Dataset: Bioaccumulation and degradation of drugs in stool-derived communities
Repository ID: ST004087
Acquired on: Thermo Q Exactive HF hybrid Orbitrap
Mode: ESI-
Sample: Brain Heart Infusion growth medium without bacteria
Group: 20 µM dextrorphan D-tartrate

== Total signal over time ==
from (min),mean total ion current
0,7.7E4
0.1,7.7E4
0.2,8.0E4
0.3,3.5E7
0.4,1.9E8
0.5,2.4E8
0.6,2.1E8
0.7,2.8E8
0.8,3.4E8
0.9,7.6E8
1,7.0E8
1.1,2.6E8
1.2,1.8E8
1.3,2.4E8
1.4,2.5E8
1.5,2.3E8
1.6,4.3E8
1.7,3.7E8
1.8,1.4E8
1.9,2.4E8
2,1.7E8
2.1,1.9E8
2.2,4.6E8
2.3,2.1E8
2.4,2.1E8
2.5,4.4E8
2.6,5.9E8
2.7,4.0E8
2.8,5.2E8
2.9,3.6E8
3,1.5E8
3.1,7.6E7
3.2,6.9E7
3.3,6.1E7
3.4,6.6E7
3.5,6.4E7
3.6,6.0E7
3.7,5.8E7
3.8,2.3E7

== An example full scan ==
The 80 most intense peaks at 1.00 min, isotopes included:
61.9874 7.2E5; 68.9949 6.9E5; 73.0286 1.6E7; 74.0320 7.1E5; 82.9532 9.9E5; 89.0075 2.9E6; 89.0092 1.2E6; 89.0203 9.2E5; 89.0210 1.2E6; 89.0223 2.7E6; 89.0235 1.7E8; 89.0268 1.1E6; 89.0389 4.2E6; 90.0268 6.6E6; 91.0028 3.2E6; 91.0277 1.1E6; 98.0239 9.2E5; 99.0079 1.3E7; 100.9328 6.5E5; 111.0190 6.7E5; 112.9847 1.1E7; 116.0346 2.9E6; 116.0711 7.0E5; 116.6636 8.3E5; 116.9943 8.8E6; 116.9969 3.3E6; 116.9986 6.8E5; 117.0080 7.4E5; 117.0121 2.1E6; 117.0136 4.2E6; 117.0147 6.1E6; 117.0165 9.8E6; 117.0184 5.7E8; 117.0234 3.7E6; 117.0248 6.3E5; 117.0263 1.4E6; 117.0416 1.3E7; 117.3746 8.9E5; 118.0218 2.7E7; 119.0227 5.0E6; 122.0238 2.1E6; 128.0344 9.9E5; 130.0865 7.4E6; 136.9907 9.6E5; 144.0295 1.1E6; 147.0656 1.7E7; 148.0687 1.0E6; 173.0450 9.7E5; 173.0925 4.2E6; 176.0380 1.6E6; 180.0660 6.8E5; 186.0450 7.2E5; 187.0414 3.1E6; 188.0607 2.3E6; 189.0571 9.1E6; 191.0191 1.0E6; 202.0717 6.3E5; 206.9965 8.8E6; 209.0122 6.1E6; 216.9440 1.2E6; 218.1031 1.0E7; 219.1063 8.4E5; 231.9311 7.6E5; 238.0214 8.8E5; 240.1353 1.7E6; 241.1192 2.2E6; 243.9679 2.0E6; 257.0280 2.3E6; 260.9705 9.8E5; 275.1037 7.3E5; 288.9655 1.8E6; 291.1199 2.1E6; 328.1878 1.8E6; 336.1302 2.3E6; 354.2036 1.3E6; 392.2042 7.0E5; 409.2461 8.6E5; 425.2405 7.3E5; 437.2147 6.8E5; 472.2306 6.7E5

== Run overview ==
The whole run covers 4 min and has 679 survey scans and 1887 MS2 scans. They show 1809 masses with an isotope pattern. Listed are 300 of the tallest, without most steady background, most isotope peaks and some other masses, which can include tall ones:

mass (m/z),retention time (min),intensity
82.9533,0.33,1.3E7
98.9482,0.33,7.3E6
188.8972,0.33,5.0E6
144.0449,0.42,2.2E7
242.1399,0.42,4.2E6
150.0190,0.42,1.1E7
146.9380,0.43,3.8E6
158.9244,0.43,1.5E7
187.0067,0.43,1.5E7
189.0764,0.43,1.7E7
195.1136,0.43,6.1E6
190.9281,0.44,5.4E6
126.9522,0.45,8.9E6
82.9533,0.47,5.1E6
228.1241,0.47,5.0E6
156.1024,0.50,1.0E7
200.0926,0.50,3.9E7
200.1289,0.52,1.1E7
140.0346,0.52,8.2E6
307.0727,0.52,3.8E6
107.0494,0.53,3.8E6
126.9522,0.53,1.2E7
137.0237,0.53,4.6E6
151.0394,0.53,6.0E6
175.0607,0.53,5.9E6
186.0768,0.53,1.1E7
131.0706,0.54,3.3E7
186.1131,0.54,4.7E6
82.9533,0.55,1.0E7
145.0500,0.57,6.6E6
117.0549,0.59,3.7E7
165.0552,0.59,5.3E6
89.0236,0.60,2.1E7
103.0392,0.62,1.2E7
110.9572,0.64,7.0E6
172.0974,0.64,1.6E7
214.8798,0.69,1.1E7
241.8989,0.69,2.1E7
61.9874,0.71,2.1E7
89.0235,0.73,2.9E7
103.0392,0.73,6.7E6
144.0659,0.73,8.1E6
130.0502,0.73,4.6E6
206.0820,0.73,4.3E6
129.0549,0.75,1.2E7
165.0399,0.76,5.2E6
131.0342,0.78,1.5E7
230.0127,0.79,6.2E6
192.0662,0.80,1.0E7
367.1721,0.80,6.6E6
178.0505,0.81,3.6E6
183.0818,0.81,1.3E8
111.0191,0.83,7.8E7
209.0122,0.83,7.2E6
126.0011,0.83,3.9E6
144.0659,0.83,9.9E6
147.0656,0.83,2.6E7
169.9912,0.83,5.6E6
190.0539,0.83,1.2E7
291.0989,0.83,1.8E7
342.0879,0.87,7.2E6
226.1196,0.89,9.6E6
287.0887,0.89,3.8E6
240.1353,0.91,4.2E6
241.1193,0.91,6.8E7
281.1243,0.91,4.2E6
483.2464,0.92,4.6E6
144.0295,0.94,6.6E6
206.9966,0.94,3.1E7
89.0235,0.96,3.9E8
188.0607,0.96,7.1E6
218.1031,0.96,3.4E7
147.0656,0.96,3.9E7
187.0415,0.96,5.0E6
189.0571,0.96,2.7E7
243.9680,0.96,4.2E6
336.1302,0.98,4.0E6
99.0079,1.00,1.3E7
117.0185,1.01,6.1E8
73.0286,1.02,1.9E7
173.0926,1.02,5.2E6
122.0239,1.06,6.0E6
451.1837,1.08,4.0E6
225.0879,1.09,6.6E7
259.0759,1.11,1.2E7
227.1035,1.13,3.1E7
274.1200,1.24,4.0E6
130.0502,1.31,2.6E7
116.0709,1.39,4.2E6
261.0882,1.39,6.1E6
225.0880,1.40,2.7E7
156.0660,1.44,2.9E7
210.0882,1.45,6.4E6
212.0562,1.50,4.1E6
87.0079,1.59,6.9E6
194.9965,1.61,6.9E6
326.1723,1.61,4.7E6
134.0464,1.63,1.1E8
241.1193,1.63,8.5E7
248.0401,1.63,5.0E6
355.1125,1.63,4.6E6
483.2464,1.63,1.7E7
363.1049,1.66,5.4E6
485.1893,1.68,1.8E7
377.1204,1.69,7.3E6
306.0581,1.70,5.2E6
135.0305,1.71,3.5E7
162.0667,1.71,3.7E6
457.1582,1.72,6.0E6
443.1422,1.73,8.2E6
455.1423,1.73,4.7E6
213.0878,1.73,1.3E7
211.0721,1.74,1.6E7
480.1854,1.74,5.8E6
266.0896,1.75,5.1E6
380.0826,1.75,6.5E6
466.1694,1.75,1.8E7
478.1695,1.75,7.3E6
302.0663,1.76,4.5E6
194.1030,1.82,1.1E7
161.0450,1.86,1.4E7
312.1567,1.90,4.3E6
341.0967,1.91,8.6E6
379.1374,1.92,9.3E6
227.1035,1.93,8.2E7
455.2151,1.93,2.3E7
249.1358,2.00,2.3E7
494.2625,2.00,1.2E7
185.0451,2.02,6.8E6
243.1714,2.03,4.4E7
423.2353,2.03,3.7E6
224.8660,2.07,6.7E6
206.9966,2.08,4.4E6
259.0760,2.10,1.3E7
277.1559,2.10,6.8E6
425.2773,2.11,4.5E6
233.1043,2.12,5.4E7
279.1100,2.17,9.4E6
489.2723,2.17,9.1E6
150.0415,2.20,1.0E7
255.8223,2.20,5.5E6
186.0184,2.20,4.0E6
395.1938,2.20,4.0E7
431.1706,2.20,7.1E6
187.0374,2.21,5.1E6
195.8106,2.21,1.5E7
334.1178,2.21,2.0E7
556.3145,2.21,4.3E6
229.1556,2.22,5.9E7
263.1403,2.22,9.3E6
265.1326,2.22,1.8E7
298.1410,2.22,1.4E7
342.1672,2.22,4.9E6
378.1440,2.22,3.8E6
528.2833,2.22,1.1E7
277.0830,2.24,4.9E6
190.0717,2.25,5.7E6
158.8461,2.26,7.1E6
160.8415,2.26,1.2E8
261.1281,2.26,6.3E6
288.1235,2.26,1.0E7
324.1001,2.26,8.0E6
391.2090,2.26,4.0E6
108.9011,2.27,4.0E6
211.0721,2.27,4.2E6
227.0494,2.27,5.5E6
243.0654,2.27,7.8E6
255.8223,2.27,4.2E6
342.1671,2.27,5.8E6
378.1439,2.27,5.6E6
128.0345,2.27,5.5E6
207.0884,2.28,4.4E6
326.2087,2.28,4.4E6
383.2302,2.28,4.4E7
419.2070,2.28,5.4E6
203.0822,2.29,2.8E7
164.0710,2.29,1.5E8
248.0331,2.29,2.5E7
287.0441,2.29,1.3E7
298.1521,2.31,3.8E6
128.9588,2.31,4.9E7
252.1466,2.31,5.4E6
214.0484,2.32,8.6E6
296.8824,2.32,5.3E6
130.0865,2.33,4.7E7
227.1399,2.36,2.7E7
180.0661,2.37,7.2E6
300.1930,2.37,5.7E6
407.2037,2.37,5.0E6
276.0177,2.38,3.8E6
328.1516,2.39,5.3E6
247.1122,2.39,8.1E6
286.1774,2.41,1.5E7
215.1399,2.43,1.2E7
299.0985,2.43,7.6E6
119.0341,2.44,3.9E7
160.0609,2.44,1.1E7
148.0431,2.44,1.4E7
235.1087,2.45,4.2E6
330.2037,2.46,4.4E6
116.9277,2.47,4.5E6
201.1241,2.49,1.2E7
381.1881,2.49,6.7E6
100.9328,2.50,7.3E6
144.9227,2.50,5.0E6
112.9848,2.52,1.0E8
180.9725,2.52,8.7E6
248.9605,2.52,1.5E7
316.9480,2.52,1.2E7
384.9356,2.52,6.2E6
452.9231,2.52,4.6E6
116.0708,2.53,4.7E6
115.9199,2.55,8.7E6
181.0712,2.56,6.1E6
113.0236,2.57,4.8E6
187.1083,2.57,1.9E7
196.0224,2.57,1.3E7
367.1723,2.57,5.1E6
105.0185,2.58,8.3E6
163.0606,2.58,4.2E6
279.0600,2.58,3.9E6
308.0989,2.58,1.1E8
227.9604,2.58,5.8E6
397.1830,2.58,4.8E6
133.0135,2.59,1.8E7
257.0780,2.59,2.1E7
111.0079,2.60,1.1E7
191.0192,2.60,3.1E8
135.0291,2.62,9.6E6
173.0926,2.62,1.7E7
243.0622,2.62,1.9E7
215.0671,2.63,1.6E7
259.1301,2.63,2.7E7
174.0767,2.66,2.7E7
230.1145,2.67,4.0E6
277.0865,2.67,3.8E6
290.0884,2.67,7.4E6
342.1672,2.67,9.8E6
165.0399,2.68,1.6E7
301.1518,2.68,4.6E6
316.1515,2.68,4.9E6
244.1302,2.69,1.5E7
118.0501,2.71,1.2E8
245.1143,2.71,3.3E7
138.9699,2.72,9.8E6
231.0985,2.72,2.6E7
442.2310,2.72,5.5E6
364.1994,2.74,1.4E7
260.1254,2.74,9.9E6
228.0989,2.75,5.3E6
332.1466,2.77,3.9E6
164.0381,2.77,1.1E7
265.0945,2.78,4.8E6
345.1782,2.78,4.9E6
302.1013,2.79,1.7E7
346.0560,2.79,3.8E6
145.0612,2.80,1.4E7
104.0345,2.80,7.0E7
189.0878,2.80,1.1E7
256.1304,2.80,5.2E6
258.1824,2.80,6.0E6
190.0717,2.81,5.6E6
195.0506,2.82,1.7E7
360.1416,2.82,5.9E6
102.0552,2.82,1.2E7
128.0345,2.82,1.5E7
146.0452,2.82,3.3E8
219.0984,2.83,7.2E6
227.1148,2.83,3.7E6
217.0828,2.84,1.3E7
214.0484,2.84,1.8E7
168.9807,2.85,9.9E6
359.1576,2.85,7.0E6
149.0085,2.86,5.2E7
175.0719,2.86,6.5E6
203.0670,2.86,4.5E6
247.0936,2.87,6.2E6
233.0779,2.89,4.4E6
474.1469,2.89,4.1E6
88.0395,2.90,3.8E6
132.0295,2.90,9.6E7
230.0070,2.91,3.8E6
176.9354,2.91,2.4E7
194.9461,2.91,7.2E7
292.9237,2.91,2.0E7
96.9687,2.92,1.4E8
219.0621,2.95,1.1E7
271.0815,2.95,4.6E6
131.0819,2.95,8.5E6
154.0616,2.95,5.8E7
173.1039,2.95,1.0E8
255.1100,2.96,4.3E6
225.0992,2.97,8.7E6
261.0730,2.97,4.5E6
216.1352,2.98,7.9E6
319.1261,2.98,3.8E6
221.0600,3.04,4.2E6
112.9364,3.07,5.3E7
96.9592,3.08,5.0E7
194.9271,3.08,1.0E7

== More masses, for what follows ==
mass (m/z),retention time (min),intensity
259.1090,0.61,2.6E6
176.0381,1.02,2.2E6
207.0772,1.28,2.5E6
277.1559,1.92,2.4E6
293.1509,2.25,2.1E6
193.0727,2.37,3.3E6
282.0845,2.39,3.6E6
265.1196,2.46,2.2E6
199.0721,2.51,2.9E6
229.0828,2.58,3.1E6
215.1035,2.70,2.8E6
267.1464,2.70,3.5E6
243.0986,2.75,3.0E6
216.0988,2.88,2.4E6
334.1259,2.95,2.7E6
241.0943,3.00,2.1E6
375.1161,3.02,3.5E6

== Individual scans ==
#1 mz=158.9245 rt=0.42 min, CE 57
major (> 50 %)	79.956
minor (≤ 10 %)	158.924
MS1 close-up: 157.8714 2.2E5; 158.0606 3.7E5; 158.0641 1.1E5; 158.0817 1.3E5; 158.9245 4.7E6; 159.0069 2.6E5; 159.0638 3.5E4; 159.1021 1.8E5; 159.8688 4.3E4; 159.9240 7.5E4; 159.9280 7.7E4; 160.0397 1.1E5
[M-H]- of CH4O3S3; best candidate, uncertain: (sulfodisulfanyl)methane, CSSS(=O)(=O)O. A better scan would help confirm this. Confidence 0.69.
Structure candidates for CH4O3S3 [M-H]-, most likely first: (sulfodisulfanyl)methane, CSSS(=O)(=O)O 69% | something else 31%

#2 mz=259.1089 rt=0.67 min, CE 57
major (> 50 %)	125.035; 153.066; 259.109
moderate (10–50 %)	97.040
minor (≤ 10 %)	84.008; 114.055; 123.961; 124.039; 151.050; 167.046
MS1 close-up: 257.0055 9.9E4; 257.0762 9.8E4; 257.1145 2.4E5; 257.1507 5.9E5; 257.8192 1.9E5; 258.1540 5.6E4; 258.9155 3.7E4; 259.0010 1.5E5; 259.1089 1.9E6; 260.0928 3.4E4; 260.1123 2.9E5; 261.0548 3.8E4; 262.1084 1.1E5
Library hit: cyclo(tyrosyl-prolyl); C14H16N2O3; [M-H]-; O=C1C(Cc2ccc(O)cc2)N=C(O)C2CCCN12. Compound class: Carboxylic acids and derivatives.
Peak assignments: 259.109: C14H15N2O3- precursor | 153.066: C7H9N2O2- from *C1N=C(O)C2CCCN2C1=O | 125.035: C5H5N2O2- | 124.039: C6H6NO2- | 97.040: C4H5N2O- | 84.008: C3H2NO2-

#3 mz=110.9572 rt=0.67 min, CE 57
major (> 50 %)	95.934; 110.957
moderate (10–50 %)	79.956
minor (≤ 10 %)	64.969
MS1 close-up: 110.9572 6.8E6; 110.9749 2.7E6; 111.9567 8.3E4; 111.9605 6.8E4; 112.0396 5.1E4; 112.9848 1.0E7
[M-H]- of CH4O2S2; best candidate, uncertain: (sulfanylsulfonyl)methane, CS(=O)(=O)S. Confidence 0.53. Likely class: Sulfonyls.
Peak assignments: 110.957: CH3O2S2- precursor | 64.969: HO2S- loss of CH2S
Structure candidates for CH4O2S2 [M-H]-, most likely first: (sulfanylsulfonyl)methane, CS(=O)(=O)S 53% | sulfinosulfanylmethane, CSS(=O)O 14% | something else 33%

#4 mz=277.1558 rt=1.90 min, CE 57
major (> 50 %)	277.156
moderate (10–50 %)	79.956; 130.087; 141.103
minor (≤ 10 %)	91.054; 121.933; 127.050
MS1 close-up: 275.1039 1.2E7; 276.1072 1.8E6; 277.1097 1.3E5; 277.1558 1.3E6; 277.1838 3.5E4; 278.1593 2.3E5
[M-H]- of C15H22N2O3; a weak lead is H-Phe-Leu-OH, CC(C)CC(NC(=O)C(N)Cc1ccccc1)C(=O)O or something close to it. Confidence 0.65. Likely class: Carboxylic acids and derivatives.
Peak assignments: 277.156: C15H21N2O3- precursor | 141.103: C7H13N2O- | 130.087: C6H12NO2- | 127.050: C5H7N2O2- | 91.054: C7H7-
Structure candidates for C15H22N2O3 [M-H]-, most likely first: H-Phe-Leu-OH, CC(C)CC(NC(=O)C(N)Cc1ccccc1)C(=O)O 17% | Phenylalanylisoleucine, CCC(C)C(NC(=O)C(N)Cc1ccccc1)C(=O)O 12% | something else 71%

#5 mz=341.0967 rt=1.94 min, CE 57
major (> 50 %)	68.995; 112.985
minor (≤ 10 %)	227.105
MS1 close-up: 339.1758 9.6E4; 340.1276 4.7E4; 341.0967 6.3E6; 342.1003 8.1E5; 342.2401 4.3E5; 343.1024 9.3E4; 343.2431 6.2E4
[M+CF3COO]- of C10H16N2O4; a weak lead is Pyroglutamylvaline, CC(C)C(NC(=O)C1CCC(=O)N1)C(=O)O or something close to it. Confidence 0.57. Likely class: Carboxylic acids and derivatives. Another ion of the same compound would help confirm this.
Peak assignments: 112.985: C2F3O2- | 68.995: CF3-

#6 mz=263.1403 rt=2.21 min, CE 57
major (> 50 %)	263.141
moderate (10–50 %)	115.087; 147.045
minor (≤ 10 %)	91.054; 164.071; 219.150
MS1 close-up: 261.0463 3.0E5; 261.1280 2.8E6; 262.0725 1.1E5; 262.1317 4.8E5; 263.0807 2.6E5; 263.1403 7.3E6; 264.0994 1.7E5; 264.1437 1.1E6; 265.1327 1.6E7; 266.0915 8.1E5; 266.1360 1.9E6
Level 2: Valylphenylalanine | C14H20N2O3 | [M-H]- | CC(C)C(N)C(=O)NC(Cc1ccccc1)C(=O)O. Belongs to Organic acids and derivatives / Carboxylic acids and derivatives.
Peak assignments: 263.141: C14H19N2O3- precursor | 219.150: C13H19N2O- loss of CO2 | 164.071: C9H10NO2- from *NC(Cc1ccccc1)C(=O)O | 147.045: C9H7O2- from *C(Cc1ccccc1)C(=O)O | 115.087: C5H11N2O- from *NC(=O)C(N)C(C)C | 91.054: C7H7- from *Cc1ccccc1

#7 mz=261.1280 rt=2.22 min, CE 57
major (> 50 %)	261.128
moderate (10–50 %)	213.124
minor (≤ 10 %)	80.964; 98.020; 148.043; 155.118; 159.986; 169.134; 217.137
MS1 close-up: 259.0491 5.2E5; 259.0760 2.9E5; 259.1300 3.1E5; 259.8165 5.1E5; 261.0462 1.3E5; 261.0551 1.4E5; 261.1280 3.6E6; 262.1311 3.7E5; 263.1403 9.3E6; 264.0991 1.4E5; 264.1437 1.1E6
[M-H]- of C11H22N2O3S; a weak lead is Leu-met, CSCCC(NC(=O)C(N)CC(C)C)C(=O)O or something close to it. Confidence 0.54. Likely class: Carboxylic acids and derivatives.
Peak assignments: 261.128: C11H21N2O3S- precursor | 217.137: C10H21N2OS- loss of CO2 | 213.124: C10H17N2O3- loss of CH4S | 169.134: C9H17N2O- loss of C2H4O2S | 155.118: C8H15N2O- | 148.043: C5H10NO2S- | 80.964: HO3S-
Structure candidates for C11H22N2O3S [M-H]-, most likely first: H-Ile-Met-OH, CCC(C)C(N)C(=O)NC(CCSC)C(=O)O 18% | Leu-met, CSCCC(NC(=O)C(N)CC(C)C)C(=O)O 18% | something else 64%

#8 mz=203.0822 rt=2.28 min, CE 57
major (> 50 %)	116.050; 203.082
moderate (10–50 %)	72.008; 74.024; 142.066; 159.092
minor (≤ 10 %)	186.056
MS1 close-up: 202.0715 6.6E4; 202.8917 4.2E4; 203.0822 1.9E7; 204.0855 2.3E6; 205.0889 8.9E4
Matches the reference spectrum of Tryptophan. Formula C11H12N2O2, ion [M-H]-, structure c1cccc2[nH]cc(CC(N)C(=O)O)c12. Belongs to Organoheterocyclic compounds > Indoles and derivatives.
Peak assignments: 203.082: C11H11N2O2- precursor | 186.056: C11H8NO2- loss of NH3 | 159.092: C10H11N2- loss of CO2 | 142.066: C10H8N- loss of CH3NO2 | 116.050: C8H6N- from *c1c[nH]c2ccccc12 | 74.024: C2H4NO2- glycinate | 72.008: C2H2NO2-

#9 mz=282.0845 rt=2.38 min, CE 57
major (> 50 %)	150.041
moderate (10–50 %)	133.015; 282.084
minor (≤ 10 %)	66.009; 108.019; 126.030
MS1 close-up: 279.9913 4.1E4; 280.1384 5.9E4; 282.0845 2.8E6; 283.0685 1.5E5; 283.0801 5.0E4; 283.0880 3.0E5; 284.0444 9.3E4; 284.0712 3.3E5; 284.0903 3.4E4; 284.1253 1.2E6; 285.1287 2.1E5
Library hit: Guanosine; C10H13N5O5; [M-H]-; Nc1nc(=O)c2ncn(C3OC(CO)C(O)C3O)c2[nH]1. Class: Nucleosides, nucleotides, and analogues / Purine nucleosides.
Peak assignments: 282.084: C10H12N5O5- precursor | 150.041: C5H4N5O- from *n1cnc2c(=O)nc(N)[nH]c21 | 126.030: C4H4N3O2- | 108.019: C4H2N3O-

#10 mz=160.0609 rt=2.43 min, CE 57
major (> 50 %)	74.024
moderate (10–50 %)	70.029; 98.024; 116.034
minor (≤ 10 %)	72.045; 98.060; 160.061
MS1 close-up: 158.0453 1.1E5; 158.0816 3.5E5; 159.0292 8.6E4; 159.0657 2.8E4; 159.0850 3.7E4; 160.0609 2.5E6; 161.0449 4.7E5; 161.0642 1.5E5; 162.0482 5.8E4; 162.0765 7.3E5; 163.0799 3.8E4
C6H11NO4, [M-H]-, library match (level 2). SMILES CC(=O)NC(C(=O)O)C(C)O Stereochemistry is not determined.
Peak assignments: 160.061: C6H10NO4- precursor | 116.034: C4H6NO3- loss of C2H4O | 98.024: C4H4NO2- loss of C2H6O2 | 74.024: C2H4NO2- glycinate | 72.045: C3H6NO- loss of C3H4O3 | 70.029: C3H4NO- loss of C3H6O3

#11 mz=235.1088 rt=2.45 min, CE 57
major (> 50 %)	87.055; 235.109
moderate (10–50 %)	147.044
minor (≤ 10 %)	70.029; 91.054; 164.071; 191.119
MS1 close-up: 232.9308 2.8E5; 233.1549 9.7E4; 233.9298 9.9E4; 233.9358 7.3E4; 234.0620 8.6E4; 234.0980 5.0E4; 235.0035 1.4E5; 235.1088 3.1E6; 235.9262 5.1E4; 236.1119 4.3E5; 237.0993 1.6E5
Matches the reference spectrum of Ala-phe. Formula C12H16N2O3, ion [M-H]-, structure CC(N)C(=O)NC(Cc1ccccc1)C(=O)O. (Carboxylic acids and derivatives).
Peak assignments: 235.109: C12H15N2O3- precursor | 191.119: C11H15N2O- loss of CO2 | 164.071: C9H10NO2- from *NC(Cc1ccccc1)C(=O)O | 147.044: C9H7O2- from *C(Cc1ccccc1)C(=O)O | 91.054: C7H7- from *Cc1ccccc1 | 87.055: C3H7N2O- | 70.029: C3H4NO-

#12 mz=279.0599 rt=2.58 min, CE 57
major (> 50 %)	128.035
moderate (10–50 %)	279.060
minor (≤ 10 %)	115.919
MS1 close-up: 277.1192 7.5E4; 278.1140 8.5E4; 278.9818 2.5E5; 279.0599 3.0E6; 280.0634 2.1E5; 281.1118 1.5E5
[M+Na-2H]- of C10H14N2O6; a weak lead is PyroGlu-Glu, O=C(O)CCC(NC(=O)C1CCC(=O)N1)C(=O)O or something close to it. Confidence 0.65. Likely class: Carboxylic acids and derivatives. Another ion of the same compound would help confirm this.
Peak assignments: 279.060: C10H12N2NaO6- precursor | 128.035: C5H6NO3-

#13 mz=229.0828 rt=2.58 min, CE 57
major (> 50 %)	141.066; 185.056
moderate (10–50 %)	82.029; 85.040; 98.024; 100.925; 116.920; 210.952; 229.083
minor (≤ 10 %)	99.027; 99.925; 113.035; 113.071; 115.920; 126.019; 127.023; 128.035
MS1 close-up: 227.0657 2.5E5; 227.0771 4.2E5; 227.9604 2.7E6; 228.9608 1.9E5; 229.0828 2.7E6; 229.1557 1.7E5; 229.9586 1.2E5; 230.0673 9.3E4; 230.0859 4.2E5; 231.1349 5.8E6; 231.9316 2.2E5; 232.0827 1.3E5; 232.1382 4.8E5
[M-H]- of C9H14N2O5; a weak lead is CC(O)C(NC(=O)C1CCC(=O)N1)C(=O)O or something close to it. Confidence 0.70. Likely class: Carboxylic acids and derivatives.
Peak assignments: 229.083: C9H13N2O5- precursor | 185.056: C7H9N2O4- loss of C2H4O | 141.066: C6H9N2O2- loss of C3H4O3 | 128.035: C5H6NO3- | 126.019: C5H4NO3- | 113.071: C5H9N2O- | 113.035: C4H5N2O2- | 98.024: C4H4NO2- | 85.040: C3H5N2O- | 82.029: C4H4NO-

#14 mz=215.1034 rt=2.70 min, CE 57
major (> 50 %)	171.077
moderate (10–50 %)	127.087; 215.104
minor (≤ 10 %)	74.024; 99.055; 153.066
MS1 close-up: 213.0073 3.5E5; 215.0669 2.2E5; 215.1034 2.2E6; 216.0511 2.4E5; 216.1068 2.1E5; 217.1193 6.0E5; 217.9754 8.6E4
[M-H]- of C9H16N2O4; probably prolylthreonine, CC(O)C(NC(=O)C1CCCN1)C(=O)O or a near isomer. Confidence 0.74. Likely class: Carboxylic acids and derivatives.
Peak assignments: 215.104: C9H15N2O4- precursor | 171.077: C7H11N2O3- loss of C2H4O | 153.066: C7H9N2O2- loss of C2H6O2 | 127.087: C6H11N2O- loss of C3H4O3 | 99.055: C4H7N2O- | 74.024: C2H4NO2-

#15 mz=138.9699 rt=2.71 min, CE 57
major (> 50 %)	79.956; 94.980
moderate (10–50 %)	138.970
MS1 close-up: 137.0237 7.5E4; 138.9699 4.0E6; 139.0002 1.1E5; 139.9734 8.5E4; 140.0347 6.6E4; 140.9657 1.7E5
[M-H]- of C2H4O5S, probably Sulfoacetic acid, O=C(O)CS(=O)(=O)O. Confidence 0.80. Likely class: Organic sulfonic acids and derivatives.
Peak assignments: 138.970: C2H3O5S- precursor | 94.980: CH3O3S- loss of CO2
Structure candidates for C2H4O5S [M-H]-, most likely first: Sulfoacetic acid, O=C(O)CS(=O)(=O)O 80% | something else 20%

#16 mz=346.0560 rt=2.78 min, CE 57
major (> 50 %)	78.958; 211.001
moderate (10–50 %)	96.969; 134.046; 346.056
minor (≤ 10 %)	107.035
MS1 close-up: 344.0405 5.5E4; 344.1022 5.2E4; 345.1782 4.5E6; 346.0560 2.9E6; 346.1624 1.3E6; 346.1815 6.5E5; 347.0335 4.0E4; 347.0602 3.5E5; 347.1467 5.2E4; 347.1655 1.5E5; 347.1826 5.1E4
[M-H]- of 3'-AMP (C10H14N5O7P); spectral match. Nc1ncnc2c1ncn2C1OC(CO)C(OP(=O)(O)O)C1O Regioisomers cannot be ruled out by MS2. Compound class: Nucleosides, nucleotides, and analogues / Ribonucleoside 3'-phosphates.
Peak assignments: 346.056: C10H13N5O7P- precursor | 96.969: H2O4P- dihydrogen phosphate | 78.958: O3P- metaphosphate

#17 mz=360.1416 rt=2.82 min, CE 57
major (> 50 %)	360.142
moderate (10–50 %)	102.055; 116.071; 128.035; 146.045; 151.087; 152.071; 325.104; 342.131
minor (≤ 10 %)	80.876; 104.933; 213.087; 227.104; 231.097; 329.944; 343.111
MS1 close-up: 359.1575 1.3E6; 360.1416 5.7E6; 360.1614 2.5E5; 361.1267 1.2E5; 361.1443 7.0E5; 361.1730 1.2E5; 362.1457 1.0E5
[M-H]- of C14H23N3O8; a weak lead is Asp-Val-Glu, CC(C)C(NC(=O)C(N)CC(=O)O)C(=O)NC(CCC(=O)O)C(=O)O or something close to it. Confidence 0.70. Likely class: Polypeptides.
Peak assignments: 360.142: C14H22N3O8- precursor | 343.111: C14H19N2O8- loss of NH3 | 342.131: C14H20N3O7- loss of H2O | 325.104: C14H17N2O7- loss of H2O + NH3 | 231.097: C9H15N2O5- | 227.104: C10H15N2O4- | 213.087: C9H13N2O4- | 152.071: C8H10NO2- | 151.087: C8H11N2O- | 146.045: C5H8NO4- | 128.035: C5H6NO3- | 116.071: C5H10NO2- | 102.055: C4H8NO2-

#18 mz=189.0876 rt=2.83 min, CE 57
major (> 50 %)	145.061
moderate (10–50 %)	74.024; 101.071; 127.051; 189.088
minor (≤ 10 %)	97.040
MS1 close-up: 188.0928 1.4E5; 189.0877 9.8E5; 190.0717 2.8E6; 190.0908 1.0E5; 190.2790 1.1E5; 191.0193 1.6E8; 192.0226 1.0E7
[M-H]- of C7H14N2O4; a weak lead is alanyl-threonine, CC(N)C(=O)NC(C(=O)O)C(C)O or something close to it. Confidence 0.68. Likely class: Carboxylic acids and derivatives.
Peak assignments: 189.088: C7H13N2O4- precursor | 145.061: C5H9N2O3- loss of C2H4O | 127.051: C5H7N2O2- loss of C2H6O2 | 101.071: C4H9N2O- loss of C3H4O3 | 97.040: C4H5N2O- loss of C3H8O3 | 74.024: C2H4NO2-

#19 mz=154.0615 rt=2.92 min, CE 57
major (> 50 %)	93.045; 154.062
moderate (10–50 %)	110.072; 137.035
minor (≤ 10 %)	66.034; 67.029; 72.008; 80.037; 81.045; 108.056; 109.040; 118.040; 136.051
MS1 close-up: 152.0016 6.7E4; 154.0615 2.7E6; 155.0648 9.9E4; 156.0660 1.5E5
[M-H]-, C6H9N3O2, NC(Cc1cnc[nH]1)C(=O)O, histidine [level 2]. Class: Organic acids and derivatives > Carboxylic acids and derivatives.
Peak assignments: 154.062: C6H8N3O2- precursor | 137.035: C6H5N2O2- loss of NH3 | 136.051: C6H6N3O- loss of H2O | 118.040: C6H4N3- loss of 2 H2O | 110.072: C5H8N3- loss of CO2 | 109.040: C5H5N2O- loss of CH3NO | 108.056: C5H6N3- loss of CH2O2 | 93.045: C5H5N2- loss of CH3NO2 | 81.045: C4H5N2- from *Cc1cnc[nH]1 | 72.008: C2H2NO2- loss of C4H6N2 | 67.029: C3H3N2- loss of C3H5NO2 | 66.034: C4H4N- loss of C2H4N2O2

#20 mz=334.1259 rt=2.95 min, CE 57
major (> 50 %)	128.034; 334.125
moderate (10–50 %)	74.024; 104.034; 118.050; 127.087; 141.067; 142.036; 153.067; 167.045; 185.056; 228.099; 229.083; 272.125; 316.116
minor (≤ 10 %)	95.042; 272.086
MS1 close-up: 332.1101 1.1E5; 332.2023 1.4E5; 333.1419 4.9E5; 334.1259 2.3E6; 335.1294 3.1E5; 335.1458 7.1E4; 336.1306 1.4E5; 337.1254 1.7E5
[M-H]- of C12H21N3O8; a weak lead is Thr-Glu-Ser, CC(O)C(N)C(=O)NC(CCC(=O)O)C(=O)NC(CO)C(=O)O or something close to it. Confidence 0.58. Likely class: Polypeptides.
Peak assignments: 334.125: C12H20N3O8- precursor | 316.116: C12H18N3O7- loss of H2O | 272.125: C11H18N3O5- loss of CH2O3 | 272.086: C10H14N3O6- loss of C2H6O2 | 229.083: C9H13N2O5- | 185.056: C7H9N2O4- | 167.045: C7H7N2O3- | 153.067: C7H9N2O2- | 142.036: C2H8NO6- | 141.067: C6H9N2O2- | 128.034: C5H6NO3- | 127.087: C6H11N2O- | 118.050: C4H8NO3- | 104.034: C3H6NO3- | 74.024: C2H4NO2-

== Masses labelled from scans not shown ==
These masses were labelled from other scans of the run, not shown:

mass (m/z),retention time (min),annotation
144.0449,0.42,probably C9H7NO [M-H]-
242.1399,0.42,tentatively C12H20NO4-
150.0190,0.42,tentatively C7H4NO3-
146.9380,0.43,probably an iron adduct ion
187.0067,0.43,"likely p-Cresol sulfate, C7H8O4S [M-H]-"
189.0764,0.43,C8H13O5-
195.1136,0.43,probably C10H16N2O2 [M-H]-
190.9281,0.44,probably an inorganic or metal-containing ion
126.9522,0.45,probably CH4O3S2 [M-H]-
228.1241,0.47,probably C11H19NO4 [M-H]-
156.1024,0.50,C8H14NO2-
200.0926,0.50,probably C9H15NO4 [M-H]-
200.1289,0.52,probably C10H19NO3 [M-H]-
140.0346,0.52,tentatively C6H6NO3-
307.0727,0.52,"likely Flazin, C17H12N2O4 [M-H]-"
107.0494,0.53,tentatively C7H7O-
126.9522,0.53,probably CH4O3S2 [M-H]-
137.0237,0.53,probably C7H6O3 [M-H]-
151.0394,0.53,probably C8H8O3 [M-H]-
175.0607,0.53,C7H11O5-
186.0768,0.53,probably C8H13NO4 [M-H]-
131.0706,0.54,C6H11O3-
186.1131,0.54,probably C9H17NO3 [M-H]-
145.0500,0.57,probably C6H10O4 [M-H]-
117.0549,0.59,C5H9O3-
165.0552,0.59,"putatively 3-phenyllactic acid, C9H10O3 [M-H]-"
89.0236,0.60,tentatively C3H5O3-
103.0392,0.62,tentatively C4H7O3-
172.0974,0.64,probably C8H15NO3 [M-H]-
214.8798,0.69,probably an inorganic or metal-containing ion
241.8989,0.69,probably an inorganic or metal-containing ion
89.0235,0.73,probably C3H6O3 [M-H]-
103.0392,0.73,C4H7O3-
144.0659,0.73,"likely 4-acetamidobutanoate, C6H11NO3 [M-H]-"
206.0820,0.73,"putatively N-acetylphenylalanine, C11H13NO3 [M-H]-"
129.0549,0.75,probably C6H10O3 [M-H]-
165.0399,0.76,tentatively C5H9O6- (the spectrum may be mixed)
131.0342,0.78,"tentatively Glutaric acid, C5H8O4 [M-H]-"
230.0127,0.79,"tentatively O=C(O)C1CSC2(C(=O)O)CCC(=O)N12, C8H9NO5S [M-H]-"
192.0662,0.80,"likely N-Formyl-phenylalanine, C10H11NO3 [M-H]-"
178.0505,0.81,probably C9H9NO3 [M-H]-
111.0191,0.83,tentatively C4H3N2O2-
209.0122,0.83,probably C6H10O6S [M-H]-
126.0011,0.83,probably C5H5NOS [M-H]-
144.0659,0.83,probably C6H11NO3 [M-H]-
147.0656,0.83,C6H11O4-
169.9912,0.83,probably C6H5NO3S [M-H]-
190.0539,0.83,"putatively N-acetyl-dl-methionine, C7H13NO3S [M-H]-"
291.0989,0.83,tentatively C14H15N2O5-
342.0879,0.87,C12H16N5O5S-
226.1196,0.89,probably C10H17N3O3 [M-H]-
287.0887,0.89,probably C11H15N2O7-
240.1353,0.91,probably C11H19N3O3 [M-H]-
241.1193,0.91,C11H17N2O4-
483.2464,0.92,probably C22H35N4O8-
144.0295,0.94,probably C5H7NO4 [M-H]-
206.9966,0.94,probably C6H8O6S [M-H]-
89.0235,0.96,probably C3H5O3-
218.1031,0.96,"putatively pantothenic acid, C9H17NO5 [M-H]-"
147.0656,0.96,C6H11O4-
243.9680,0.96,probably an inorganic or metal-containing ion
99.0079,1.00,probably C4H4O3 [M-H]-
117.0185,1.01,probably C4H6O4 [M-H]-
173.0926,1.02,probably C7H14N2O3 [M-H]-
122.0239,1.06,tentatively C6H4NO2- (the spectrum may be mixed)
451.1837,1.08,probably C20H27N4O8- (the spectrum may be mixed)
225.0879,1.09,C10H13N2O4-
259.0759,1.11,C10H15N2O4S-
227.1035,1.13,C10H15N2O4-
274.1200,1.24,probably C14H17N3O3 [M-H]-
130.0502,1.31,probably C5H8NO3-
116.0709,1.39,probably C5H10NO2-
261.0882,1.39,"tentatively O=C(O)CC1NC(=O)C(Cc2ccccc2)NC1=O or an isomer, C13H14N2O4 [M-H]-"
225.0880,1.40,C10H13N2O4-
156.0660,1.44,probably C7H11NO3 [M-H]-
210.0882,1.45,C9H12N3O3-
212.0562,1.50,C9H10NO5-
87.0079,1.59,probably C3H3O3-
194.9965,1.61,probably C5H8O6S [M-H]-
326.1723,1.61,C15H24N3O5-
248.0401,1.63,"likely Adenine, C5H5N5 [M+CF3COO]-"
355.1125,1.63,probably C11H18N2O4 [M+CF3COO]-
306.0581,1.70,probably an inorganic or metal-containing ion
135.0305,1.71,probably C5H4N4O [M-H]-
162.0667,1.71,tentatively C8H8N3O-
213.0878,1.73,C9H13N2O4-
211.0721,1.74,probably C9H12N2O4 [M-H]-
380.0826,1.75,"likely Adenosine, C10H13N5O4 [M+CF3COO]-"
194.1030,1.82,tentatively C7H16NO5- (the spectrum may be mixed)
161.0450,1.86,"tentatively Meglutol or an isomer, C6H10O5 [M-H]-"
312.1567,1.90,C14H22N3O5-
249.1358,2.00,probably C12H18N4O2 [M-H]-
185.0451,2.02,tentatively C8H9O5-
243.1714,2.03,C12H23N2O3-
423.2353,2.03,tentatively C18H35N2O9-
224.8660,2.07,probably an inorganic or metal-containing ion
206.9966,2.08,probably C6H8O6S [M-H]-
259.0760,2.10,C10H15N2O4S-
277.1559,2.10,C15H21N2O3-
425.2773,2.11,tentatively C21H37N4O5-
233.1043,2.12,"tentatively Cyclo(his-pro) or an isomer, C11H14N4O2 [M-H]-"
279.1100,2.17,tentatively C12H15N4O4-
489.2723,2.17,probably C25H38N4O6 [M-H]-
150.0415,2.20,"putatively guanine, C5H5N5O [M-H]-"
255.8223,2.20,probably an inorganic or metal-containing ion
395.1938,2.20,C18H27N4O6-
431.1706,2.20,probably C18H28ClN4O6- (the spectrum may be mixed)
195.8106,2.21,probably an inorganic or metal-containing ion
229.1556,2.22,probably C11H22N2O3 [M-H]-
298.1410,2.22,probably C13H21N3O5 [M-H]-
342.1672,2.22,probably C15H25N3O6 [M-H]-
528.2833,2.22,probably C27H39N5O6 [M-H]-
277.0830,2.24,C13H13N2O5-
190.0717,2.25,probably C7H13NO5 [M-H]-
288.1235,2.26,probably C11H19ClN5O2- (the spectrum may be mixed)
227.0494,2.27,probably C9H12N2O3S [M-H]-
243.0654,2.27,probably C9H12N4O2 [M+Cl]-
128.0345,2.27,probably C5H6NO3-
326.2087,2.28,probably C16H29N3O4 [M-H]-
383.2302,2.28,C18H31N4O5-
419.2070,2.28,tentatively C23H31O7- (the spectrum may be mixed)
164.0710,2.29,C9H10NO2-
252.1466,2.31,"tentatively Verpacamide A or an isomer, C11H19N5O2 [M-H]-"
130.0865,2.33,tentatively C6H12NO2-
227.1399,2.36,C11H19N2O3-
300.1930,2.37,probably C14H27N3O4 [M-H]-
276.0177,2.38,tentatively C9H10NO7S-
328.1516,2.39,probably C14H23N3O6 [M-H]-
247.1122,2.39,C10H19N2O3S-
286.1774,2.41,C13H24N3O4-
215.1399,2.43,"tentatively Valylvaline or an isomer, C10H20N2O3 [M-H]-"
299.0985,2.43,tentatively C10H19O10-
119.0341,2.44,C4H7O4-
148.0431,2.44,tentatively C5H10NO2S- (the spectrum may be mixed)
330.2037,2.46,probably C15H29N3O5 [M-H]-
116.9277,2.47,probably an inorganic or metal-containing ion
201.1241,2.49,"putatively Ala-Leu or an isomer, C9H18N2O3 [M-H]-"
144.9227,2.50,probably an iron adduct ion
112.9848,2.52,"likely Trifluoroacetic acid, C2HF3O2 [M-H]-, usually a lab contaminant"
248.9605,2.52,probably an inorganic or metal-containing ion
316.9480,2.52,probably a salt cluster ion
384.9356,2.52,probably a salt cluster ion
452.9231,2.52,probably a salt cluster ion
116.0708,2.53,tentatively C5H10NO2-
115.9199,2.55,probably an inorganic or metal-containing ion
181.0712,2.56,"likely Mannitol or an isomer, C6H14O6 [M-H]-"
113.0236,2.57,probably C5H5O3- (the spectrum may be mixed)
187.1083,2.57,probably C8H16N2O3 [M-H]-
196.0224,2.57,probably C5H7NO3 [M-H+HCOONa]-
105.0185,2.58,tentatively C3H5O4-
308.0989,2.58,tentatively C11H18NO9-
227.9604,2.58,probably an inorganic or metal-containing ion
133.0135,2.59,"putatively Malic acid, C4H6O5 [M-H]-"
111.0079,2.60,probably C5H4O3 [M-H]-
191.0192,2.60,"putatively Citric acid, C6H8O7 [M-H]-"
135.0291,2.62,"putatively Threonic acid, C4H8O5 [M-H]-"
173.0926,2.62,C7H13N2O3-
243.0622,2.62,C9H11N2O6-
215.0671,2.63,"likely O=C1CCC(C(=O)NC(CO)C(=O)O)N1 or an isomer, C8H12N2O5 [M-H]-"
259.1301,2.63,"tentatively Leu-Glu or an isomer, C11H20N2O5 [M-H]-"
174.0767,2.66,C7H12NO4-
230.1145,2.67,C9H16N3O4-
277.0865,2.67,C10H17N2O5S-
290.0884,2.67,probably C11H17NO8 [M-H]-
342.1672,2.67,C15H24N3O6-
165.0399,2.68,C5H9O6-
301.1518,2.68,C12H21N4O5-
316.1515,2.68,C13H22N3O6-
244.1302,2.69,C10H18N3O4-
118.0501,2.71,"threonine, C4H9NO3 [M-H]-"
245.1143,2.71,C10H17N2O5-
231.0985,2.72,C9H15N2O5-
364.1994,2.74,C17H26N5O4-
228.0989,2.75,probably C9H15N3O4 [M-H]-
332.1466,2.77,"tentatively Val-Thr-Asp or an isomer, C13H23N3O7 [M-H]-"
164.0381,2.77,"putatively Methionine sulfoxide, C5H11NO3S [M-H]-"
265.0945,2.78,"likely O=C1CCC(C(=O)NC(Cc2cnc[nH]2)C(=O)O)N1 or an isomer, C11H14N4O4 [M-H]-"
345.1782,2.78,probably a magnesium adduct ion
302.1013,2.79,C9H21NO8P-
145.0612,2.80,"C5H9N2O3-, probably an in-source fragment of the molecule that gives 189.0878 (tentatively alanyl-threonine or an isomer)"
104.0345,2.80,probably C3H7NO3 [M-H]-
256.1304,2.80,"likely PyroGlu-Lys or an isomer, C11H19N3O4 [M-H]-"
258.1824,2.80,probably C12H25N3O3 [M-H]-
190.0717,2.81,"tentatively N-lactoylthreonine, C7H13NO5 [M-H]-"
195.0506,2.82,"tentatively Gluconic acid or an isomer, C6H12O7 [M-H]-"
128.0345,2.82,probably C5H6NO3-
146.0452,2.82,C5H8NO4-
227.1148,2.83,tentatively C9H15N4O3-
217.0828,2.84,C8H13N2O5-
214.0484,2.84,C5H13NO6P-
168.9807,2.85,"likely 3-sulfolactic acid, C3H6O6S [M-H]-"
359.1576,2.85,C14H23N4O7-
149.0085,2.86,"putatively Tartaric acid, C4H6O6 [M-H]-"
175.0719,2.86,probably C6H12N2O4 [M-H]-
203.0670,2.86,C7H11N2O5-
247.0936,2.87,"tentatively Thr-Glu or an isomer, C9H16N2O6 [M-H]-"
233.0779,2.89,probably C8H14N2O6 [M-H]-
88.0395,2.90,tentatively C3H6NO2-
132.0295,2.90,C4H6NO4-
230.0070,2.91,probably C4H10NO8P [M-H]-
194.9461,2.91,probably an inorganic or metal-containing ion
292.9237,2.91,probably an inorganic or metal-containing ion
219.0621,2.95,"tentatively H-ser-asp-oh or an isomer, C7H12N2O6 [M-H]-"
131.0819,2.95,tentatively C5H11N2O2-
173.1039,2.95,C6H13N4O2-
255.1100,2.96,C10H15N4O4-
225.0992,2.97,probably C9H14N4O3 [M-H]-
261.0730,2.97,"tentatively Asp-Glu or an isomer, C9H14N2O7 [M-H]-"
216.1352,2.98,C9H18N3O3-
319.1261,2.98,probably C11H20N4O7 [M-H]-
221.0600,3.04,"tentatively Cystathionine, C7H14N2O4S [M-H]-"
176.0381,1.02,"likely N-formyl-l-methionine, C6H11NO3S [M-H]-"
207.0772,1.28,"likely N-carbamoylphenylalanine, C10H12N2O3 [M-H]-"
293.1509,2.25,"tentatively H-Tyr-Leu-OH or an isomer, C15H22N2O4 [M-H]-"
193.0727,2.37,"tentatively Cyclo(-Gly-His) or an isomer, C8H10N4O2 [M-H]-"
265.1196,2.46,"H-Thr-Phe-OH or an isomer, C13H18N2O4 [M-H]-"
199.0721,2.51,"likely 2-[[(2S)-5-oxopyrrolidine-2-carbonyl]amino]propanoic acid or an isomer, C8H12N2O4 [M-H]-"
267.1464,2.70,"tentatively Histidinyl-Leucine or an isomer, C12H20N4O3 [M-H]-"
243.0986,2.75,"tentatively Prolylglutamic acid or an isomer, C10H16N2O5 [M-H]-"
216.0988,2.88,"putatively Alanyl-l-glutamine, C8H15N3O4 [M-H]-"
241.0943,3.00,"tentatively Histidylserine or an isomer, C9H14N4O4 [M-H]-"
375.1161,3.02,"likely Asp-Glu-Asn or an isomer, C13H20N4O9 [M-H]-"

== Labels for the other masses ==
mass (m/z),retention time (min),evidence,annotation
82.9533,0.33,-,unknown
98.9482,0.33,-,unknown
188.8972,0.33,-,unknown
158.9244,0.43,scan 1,"tentatively (sulfodisulfanyl)methane, CH4O3S3 [M-H]-"
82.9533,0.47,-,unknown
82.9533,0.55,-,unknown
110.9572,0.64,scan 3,"tentatively (sulfanylsulfonyl)methane, CH4O2S2 [M-H]-"
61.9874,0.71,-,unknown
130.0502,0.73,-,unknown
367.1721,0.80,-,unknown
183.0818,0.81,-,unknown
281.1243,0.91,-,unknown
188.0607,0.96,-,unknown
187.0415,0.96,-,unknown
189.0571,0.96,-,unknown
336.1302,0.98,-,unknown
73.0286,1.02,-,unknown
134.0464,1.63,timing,probably [M-H]- of the molecule that gives 248.0401 (likely Adenine)
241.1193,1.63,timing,probably [M-H]- of the molecule that gives 355.1125 (C11H18N2O4)
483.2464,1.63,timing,probably [2M-H]- of the molecule that gives 355.1125 (C11H18N2O4)
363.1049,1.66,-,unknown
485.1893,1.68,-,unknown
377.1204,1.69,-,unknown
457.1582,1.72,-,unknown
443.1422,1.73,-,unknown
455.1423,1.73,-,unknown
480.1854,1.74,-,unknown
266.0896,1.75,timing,probably [M-H]- of the molecule that gives 380.0826 (likely Adenosine)
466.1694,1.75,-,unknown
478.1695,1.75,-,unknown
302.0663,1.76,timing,probably [M+Cl]- of the molecule that gives 380.0826 (likely Adenosine)
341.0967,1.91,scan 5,"tentatively Pyroglutamylvaline or an isomer, C10H16N2O4 [M+CF3COO]-"
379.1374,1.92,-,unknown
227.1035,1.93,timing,probably [M-H]- of the molecule that gives 341.0967 (tentatively Pyroglutamylvaline or an isomer)
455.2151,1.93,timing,probably [2M-H]- of the molecule that gives 341.0967 (tentatively Pyroglutamylvaline or an isomer)
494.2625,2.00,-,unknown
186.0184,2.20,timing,probably [M+Cl]- of the molecule that gives 150.0415 (putatively guanine)
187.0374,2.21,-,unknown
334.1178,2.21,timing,probably [M+Cl]- of the molecule that gives 298.1410 (C13H21N3O5)
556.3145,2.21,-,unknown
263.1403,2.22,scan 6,"putatively Valylphenylalanine, C14H20N2O3 [M-H]-"
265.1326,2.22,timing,probably [M+Cl]- of the molecule that gives 229.1556 (C11H22N2O3)
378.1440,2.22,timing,probably [M+Cl]- of the molecule that gives 342.1672 (C15H25N3O6)
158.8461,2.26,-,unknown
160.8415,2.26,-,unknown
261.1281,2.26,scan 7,"tentatively Leu-met or an isomer, C11H22N2O3S [M-H]-"
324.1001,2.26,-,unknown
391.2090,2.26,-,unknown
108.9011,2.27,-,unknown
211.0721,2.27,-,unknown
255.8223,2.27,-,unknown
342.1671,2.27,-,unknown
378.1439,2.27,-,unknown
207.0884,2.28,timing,probably [M-H]- of the molecule that gives 243.0654 (C9H12N4O2)
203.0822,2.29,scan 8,"putatively Tryptophan, C11H12N2O2 [M-H]-"
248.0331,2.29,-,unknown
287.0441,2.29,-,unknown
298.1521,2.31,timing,probably [M+HCOO]- of the molecule that gives 252.1466 (tentatively Verpacamide A or an isomer)
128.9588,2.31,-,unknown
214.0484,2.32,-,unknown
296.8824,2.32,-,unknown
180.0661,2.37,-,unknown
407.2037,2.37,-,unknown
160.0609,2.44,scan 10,"putatively CC(=O)NC(C(=O)O)C(C)O, C6H11NO4 [M-H]-"
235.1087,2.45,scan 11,"putatively Ala-phe, C12H16N2O3 [M-H]-"
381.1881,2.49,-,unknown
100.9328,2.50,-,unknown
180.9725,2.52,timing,"probably [M-H+HCOONa]- of the molecule that gives 112.9848 (likely Trifluoroacetic acid), usually a lab contaminant"
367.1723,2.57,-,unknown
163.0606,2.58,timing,probably [M-H-H2O]- of the molecule that gives 181.0712 (likely Mannitol or an isomer)
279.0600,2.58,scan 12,"tentatively PyroGlu-Glu or an isomer, C10H14N2O6 [M+Na-2H]-"
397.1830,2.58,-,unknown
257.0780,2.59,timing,probably [M-H]- of the molecule that gives 279.0600 (tentatively PyroGlu-Glu or an isomer)
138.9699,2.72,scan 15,"likely Sulfoacetic acid, C2H4O5S [M-H]-"
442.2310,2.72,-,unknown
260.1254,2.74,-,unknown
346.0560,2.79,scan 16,"putatively 3'-AMP, C10H14N5O7P [M-H]-"
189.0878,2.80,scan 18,"tentatively alanyl-threonine or an isomer, C7H14N2O4 [M-H]-"
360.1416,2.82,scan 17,"tentatively Asp-Val-Glu or an isomer, C14H23N3O8 [M-H]-"
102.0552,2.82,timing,probably an in-source fragment of the molecule that gives 360.1416 (tentatively Asp-Val-Glu or an isomer)
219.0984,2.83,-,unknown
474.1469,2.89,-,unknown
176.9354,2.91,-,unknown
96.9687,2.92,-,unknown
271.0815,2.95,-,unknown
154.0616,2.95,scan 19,"putatively histidine, C6H9N3O2 [M-H]-"
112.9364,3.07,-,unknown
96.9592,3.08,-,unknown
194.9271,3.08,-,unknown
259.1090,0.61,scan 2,"putatively cyclo(tyrosyl-prolyl), C14H16N2O3 [M-H]-"
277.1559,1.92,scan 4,"tentatively H-Phe-Leu-OH or an isomer, C15H22N2O3 [M-H]-"
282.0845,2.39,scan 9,"putatively Guanosine, C10H13N5O5 [M-H]-"
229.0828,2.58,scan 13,"tentatively CC(O)C(NC(=O)C1CCC(=O)N1)C(=O)O or an isomer, C9H14N2O5 [M-H]-"
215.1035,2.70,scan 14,"likely prolylthreonine or an isomer, C9H16N2O4 [M-H]-"
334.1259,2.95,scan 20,"tentatively Thr-Glu-Ser or an isomer, C12H21N3O8 [M-H]-"

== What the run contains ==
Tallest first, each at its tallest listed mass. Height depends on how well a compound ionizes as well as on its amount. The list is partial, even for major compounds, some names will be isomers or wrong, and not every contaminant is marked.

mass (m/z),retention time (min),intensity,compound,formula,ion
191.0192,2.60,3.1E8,putatively Citric acid,C6H8O7,[M-H]-
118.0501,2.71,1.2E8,threonine,C4H9NO3,[M-H]-
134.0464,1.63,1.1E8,likely Adenine,C5H5N5,probably [M-H]-
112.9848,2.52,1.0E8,"likely Trifluoroacetic acid, usually a lab contaminant",C2HF3O2,[M-H]-
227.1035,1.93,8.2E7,tentatively Pyroglutamylvaline or an isomer,C10H16N2O4,probably [M-H]-
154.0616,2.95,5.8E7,putatively histidine,C6H9N3O2,[M-H]-
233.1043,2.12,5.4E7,tentatively Cyclo(his-pro) or an isomer,C11H14N4O2,[M-H]-
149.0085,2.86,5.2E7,putatively Tartaric acid,C4H6O6,[M-H]-
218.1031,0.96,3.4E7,putatively pantothenic acid,C9H17NO5,[M-H]-
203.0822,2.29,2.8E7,putatively Tryptophan,C11H12N2O2,[M-H]-
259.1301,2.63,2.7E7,tentatively Leu-Glu or an isomer,C11H20N2O5,[M-H]-
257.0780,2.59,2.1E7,tentatively PyroGlu-Glu or an isomer,C10H14N2O6,probably [M-H]-
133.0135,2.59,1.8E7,putatively Malic acid,C4H6O5,[M-H]-
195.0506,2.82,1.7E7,tentatively Gluconic acid or an isomer,C6H12O7,[M-H]-
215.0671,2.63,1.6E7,likely O=C1CCC(C(=O)NC(CO)C(=O)O)N1 or an isomer,C8H12N2O5,[M-H]-
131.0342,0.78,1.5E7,tentatively Glutaric acid,C5H8O4,[M-H]-
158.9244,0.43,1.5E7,tentatively (sulfodisulfanyl)methane,CH4O3S3,[M-H]-
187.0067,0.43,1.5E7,likely p-Cresol sulfate,C7H8O4S,[M-H]-
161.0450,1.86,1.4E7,tentatively Meglutol or an isomer,C6H10O5,[M-H]-
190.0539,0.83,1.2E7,putatively N-acetyl-dl-methionine,C7H13NO3S,[M-H]-
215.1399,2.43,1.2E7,tentatively Valylvaline or an isomer,C10H20N2O3,[M-H]-
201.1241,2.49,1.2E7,putatively Ala-Leu or an isomer,C9H18N2O3,[M-H]-
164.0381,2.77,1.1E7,putatively Methionine sulfoxide,C5H11NO3S,[M-H]-
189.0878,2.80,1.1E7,tentatively alanyl-threonine or an isomer,C7H14N2O4,[M-H]-
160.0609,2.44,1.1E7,putatively CC(=O)NC(C(=O)O)C(C)O,C6H11NO4,[M-H]-
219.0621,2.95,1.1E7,tentatively H-ser-asp-oh or an isomer,C7H12N2O6,[M-H]-
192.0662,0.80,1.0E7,likely N-Formyl-phenylalanine,C10H11NO3,[M-H]-
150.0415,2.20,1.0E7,putatively guanine,C5H5N5O,[M-H]-
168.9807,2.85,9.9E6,likely 3-sulfolactic acid,C3H6O6S,[M-H]-
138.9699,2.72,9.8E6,likely Sulfoacetic acid,C2H4O5S,[M-H]-
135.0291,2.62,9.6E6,putatively Threonic acid,C4H8O5,[M-H]-
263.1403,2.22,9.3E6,putatively Valylphenylalanine,C14H20N2O3,[M-H]-
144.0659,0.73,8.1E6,likely 4-acetamidobutanoate,C6H11NO3,[M-H]-
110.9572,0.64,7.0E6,tentatively (sulfanylsulfonyl)methane,CH4O2S2,[M-H]-
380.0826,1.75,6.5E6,likely Adenosine,C10H13N5O4,[M+CF3COO]-
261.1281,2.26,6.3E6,tentatively Leu-met or an isomer,C11H22N2O3S,[M-H]-
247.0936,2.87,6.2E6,tentatively Thr-Glu or an isomer,C9H16N2O6,[M-H]-
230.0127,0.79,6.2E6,tentatively O=C(O)C1CSC2(C(=O)O)CCC(=O)N12,C8H9NO5S,[M-H]-
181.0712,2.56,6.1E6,likely Mannitol or an isomer,C6H14O6,[M-H]-
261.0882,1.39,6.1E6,tentatively O=C(O)CC1NC(=O)C(Cc2ccccc2)NC1=O or an isomer,C13H14N2O4,[M-H]-
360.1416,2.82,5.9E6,tentatively Asp-Val-Glu or an isomer,C14H23N3O8,[M-H]-
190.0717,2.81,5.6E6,tentatively N-lactoylthreonine,C7H13NO5,[M-H]-
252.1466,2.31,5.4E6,tentatively Verpacamide A or an isomer,C11H19N5O2,[M-H]-
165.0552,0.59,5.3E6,putatively 3-phenyllactic acid,C9H10O3,[M-H]-
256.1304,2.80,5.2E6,likely PyroGlu-Lys or an isomer,C11H19N3O4,[M-H]-
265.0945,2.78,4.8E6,likely O=C1CCC(C(=O)NC(Cc2cnc[nH]2)C(=O)O)N1 or an isomer,C11H14N4O4,[M-H]-
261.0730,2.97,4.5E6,tentatively Asp-Glu or an isomer,C9H14N2O7,[M-H]-
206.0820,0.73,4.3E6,putatively N-acetylphenylalanine,C11H13NO3,[M-H]-
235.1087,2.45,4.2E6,putatively Ala-phe,C12H16N2O3,[M-H]-
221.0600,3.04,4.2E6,tentatively Cystathionine,C7H14N2O4S,[M-H]-
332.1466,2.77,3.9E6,tentatively Val-Thr-Asp or an isomer,C13H23N3O7,[M-H]-
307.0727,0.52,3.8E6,likely Flazin,C17H12N2O4,[M-H]-
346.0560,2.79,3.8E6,putatively 3'-AMP,C10H14N5O7P,[M-H]-
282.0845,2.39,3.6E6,putatively Guanosine,C10H13N5O5,[M-H]-
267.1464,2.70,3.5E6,tentatively Histidinyl-Leucine or an isomer,C12H20N4O3,[M-H]-
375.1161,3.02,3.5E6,likely Asp-Glu-Asn or an isomer,C13H20N4O9,[M-H]-
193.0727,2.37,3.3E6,tentatively Cyclo(-Gly-His) or an isomer,C8H10N4O2,[M-H]-
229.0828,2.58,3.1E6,tentatively CC(O)C(NC(=O)C1CCC(=O)N1)C(=O)O or an isomer,C9H14N2O5,[M-H]-
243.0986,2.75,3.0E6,tentatively Prolylglutamic acid or an isomer,C10H16N2O5,[M-H]-
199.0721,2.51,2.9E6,likely 2-[[(2S)-5-oxopyrrolidine-2-carbonyl]amino]propanoic acid or an isomer,C8H12N2O4,[M-H]-
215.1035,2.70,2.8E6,likely prolylthreonine or an isomer,C9H16N2O4,[M-H]-
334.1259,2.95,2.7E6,tentatively Thr-Glu-Ser or an isomer,C12H21N3O8,[M-H]-
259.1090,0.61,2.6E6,putatively cyclo(tyrosyl-prolyl),C14H16N2O3,[M-H]-
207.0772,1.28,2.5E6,likely N-carbamoylphenylalanine,C10H12N2O3,[M-H]-
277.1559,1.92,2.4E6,tentatively H-Phe-Leu-OH or an isomer,C15H22N2O3,[M-H]-
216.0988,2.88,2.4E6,putatively Alanyl-l-glutamine,C8H15N3O4,[M-H]-
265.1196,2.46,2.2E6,H-Thr-Phe-OH or an isomer,C13H18N2O4,[M-H]-
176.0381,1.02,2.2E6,likely N-formyl-l-methionine,C6H11NO3S,[M-H]-
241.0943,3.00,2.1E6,tentatively Histidylserine or an isomer,C9H14N4O4,[M-H]-
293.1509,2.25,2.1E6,tentatively H-Tyr-Leu-OH or an isomer,C15H22N2O4,[M-H]-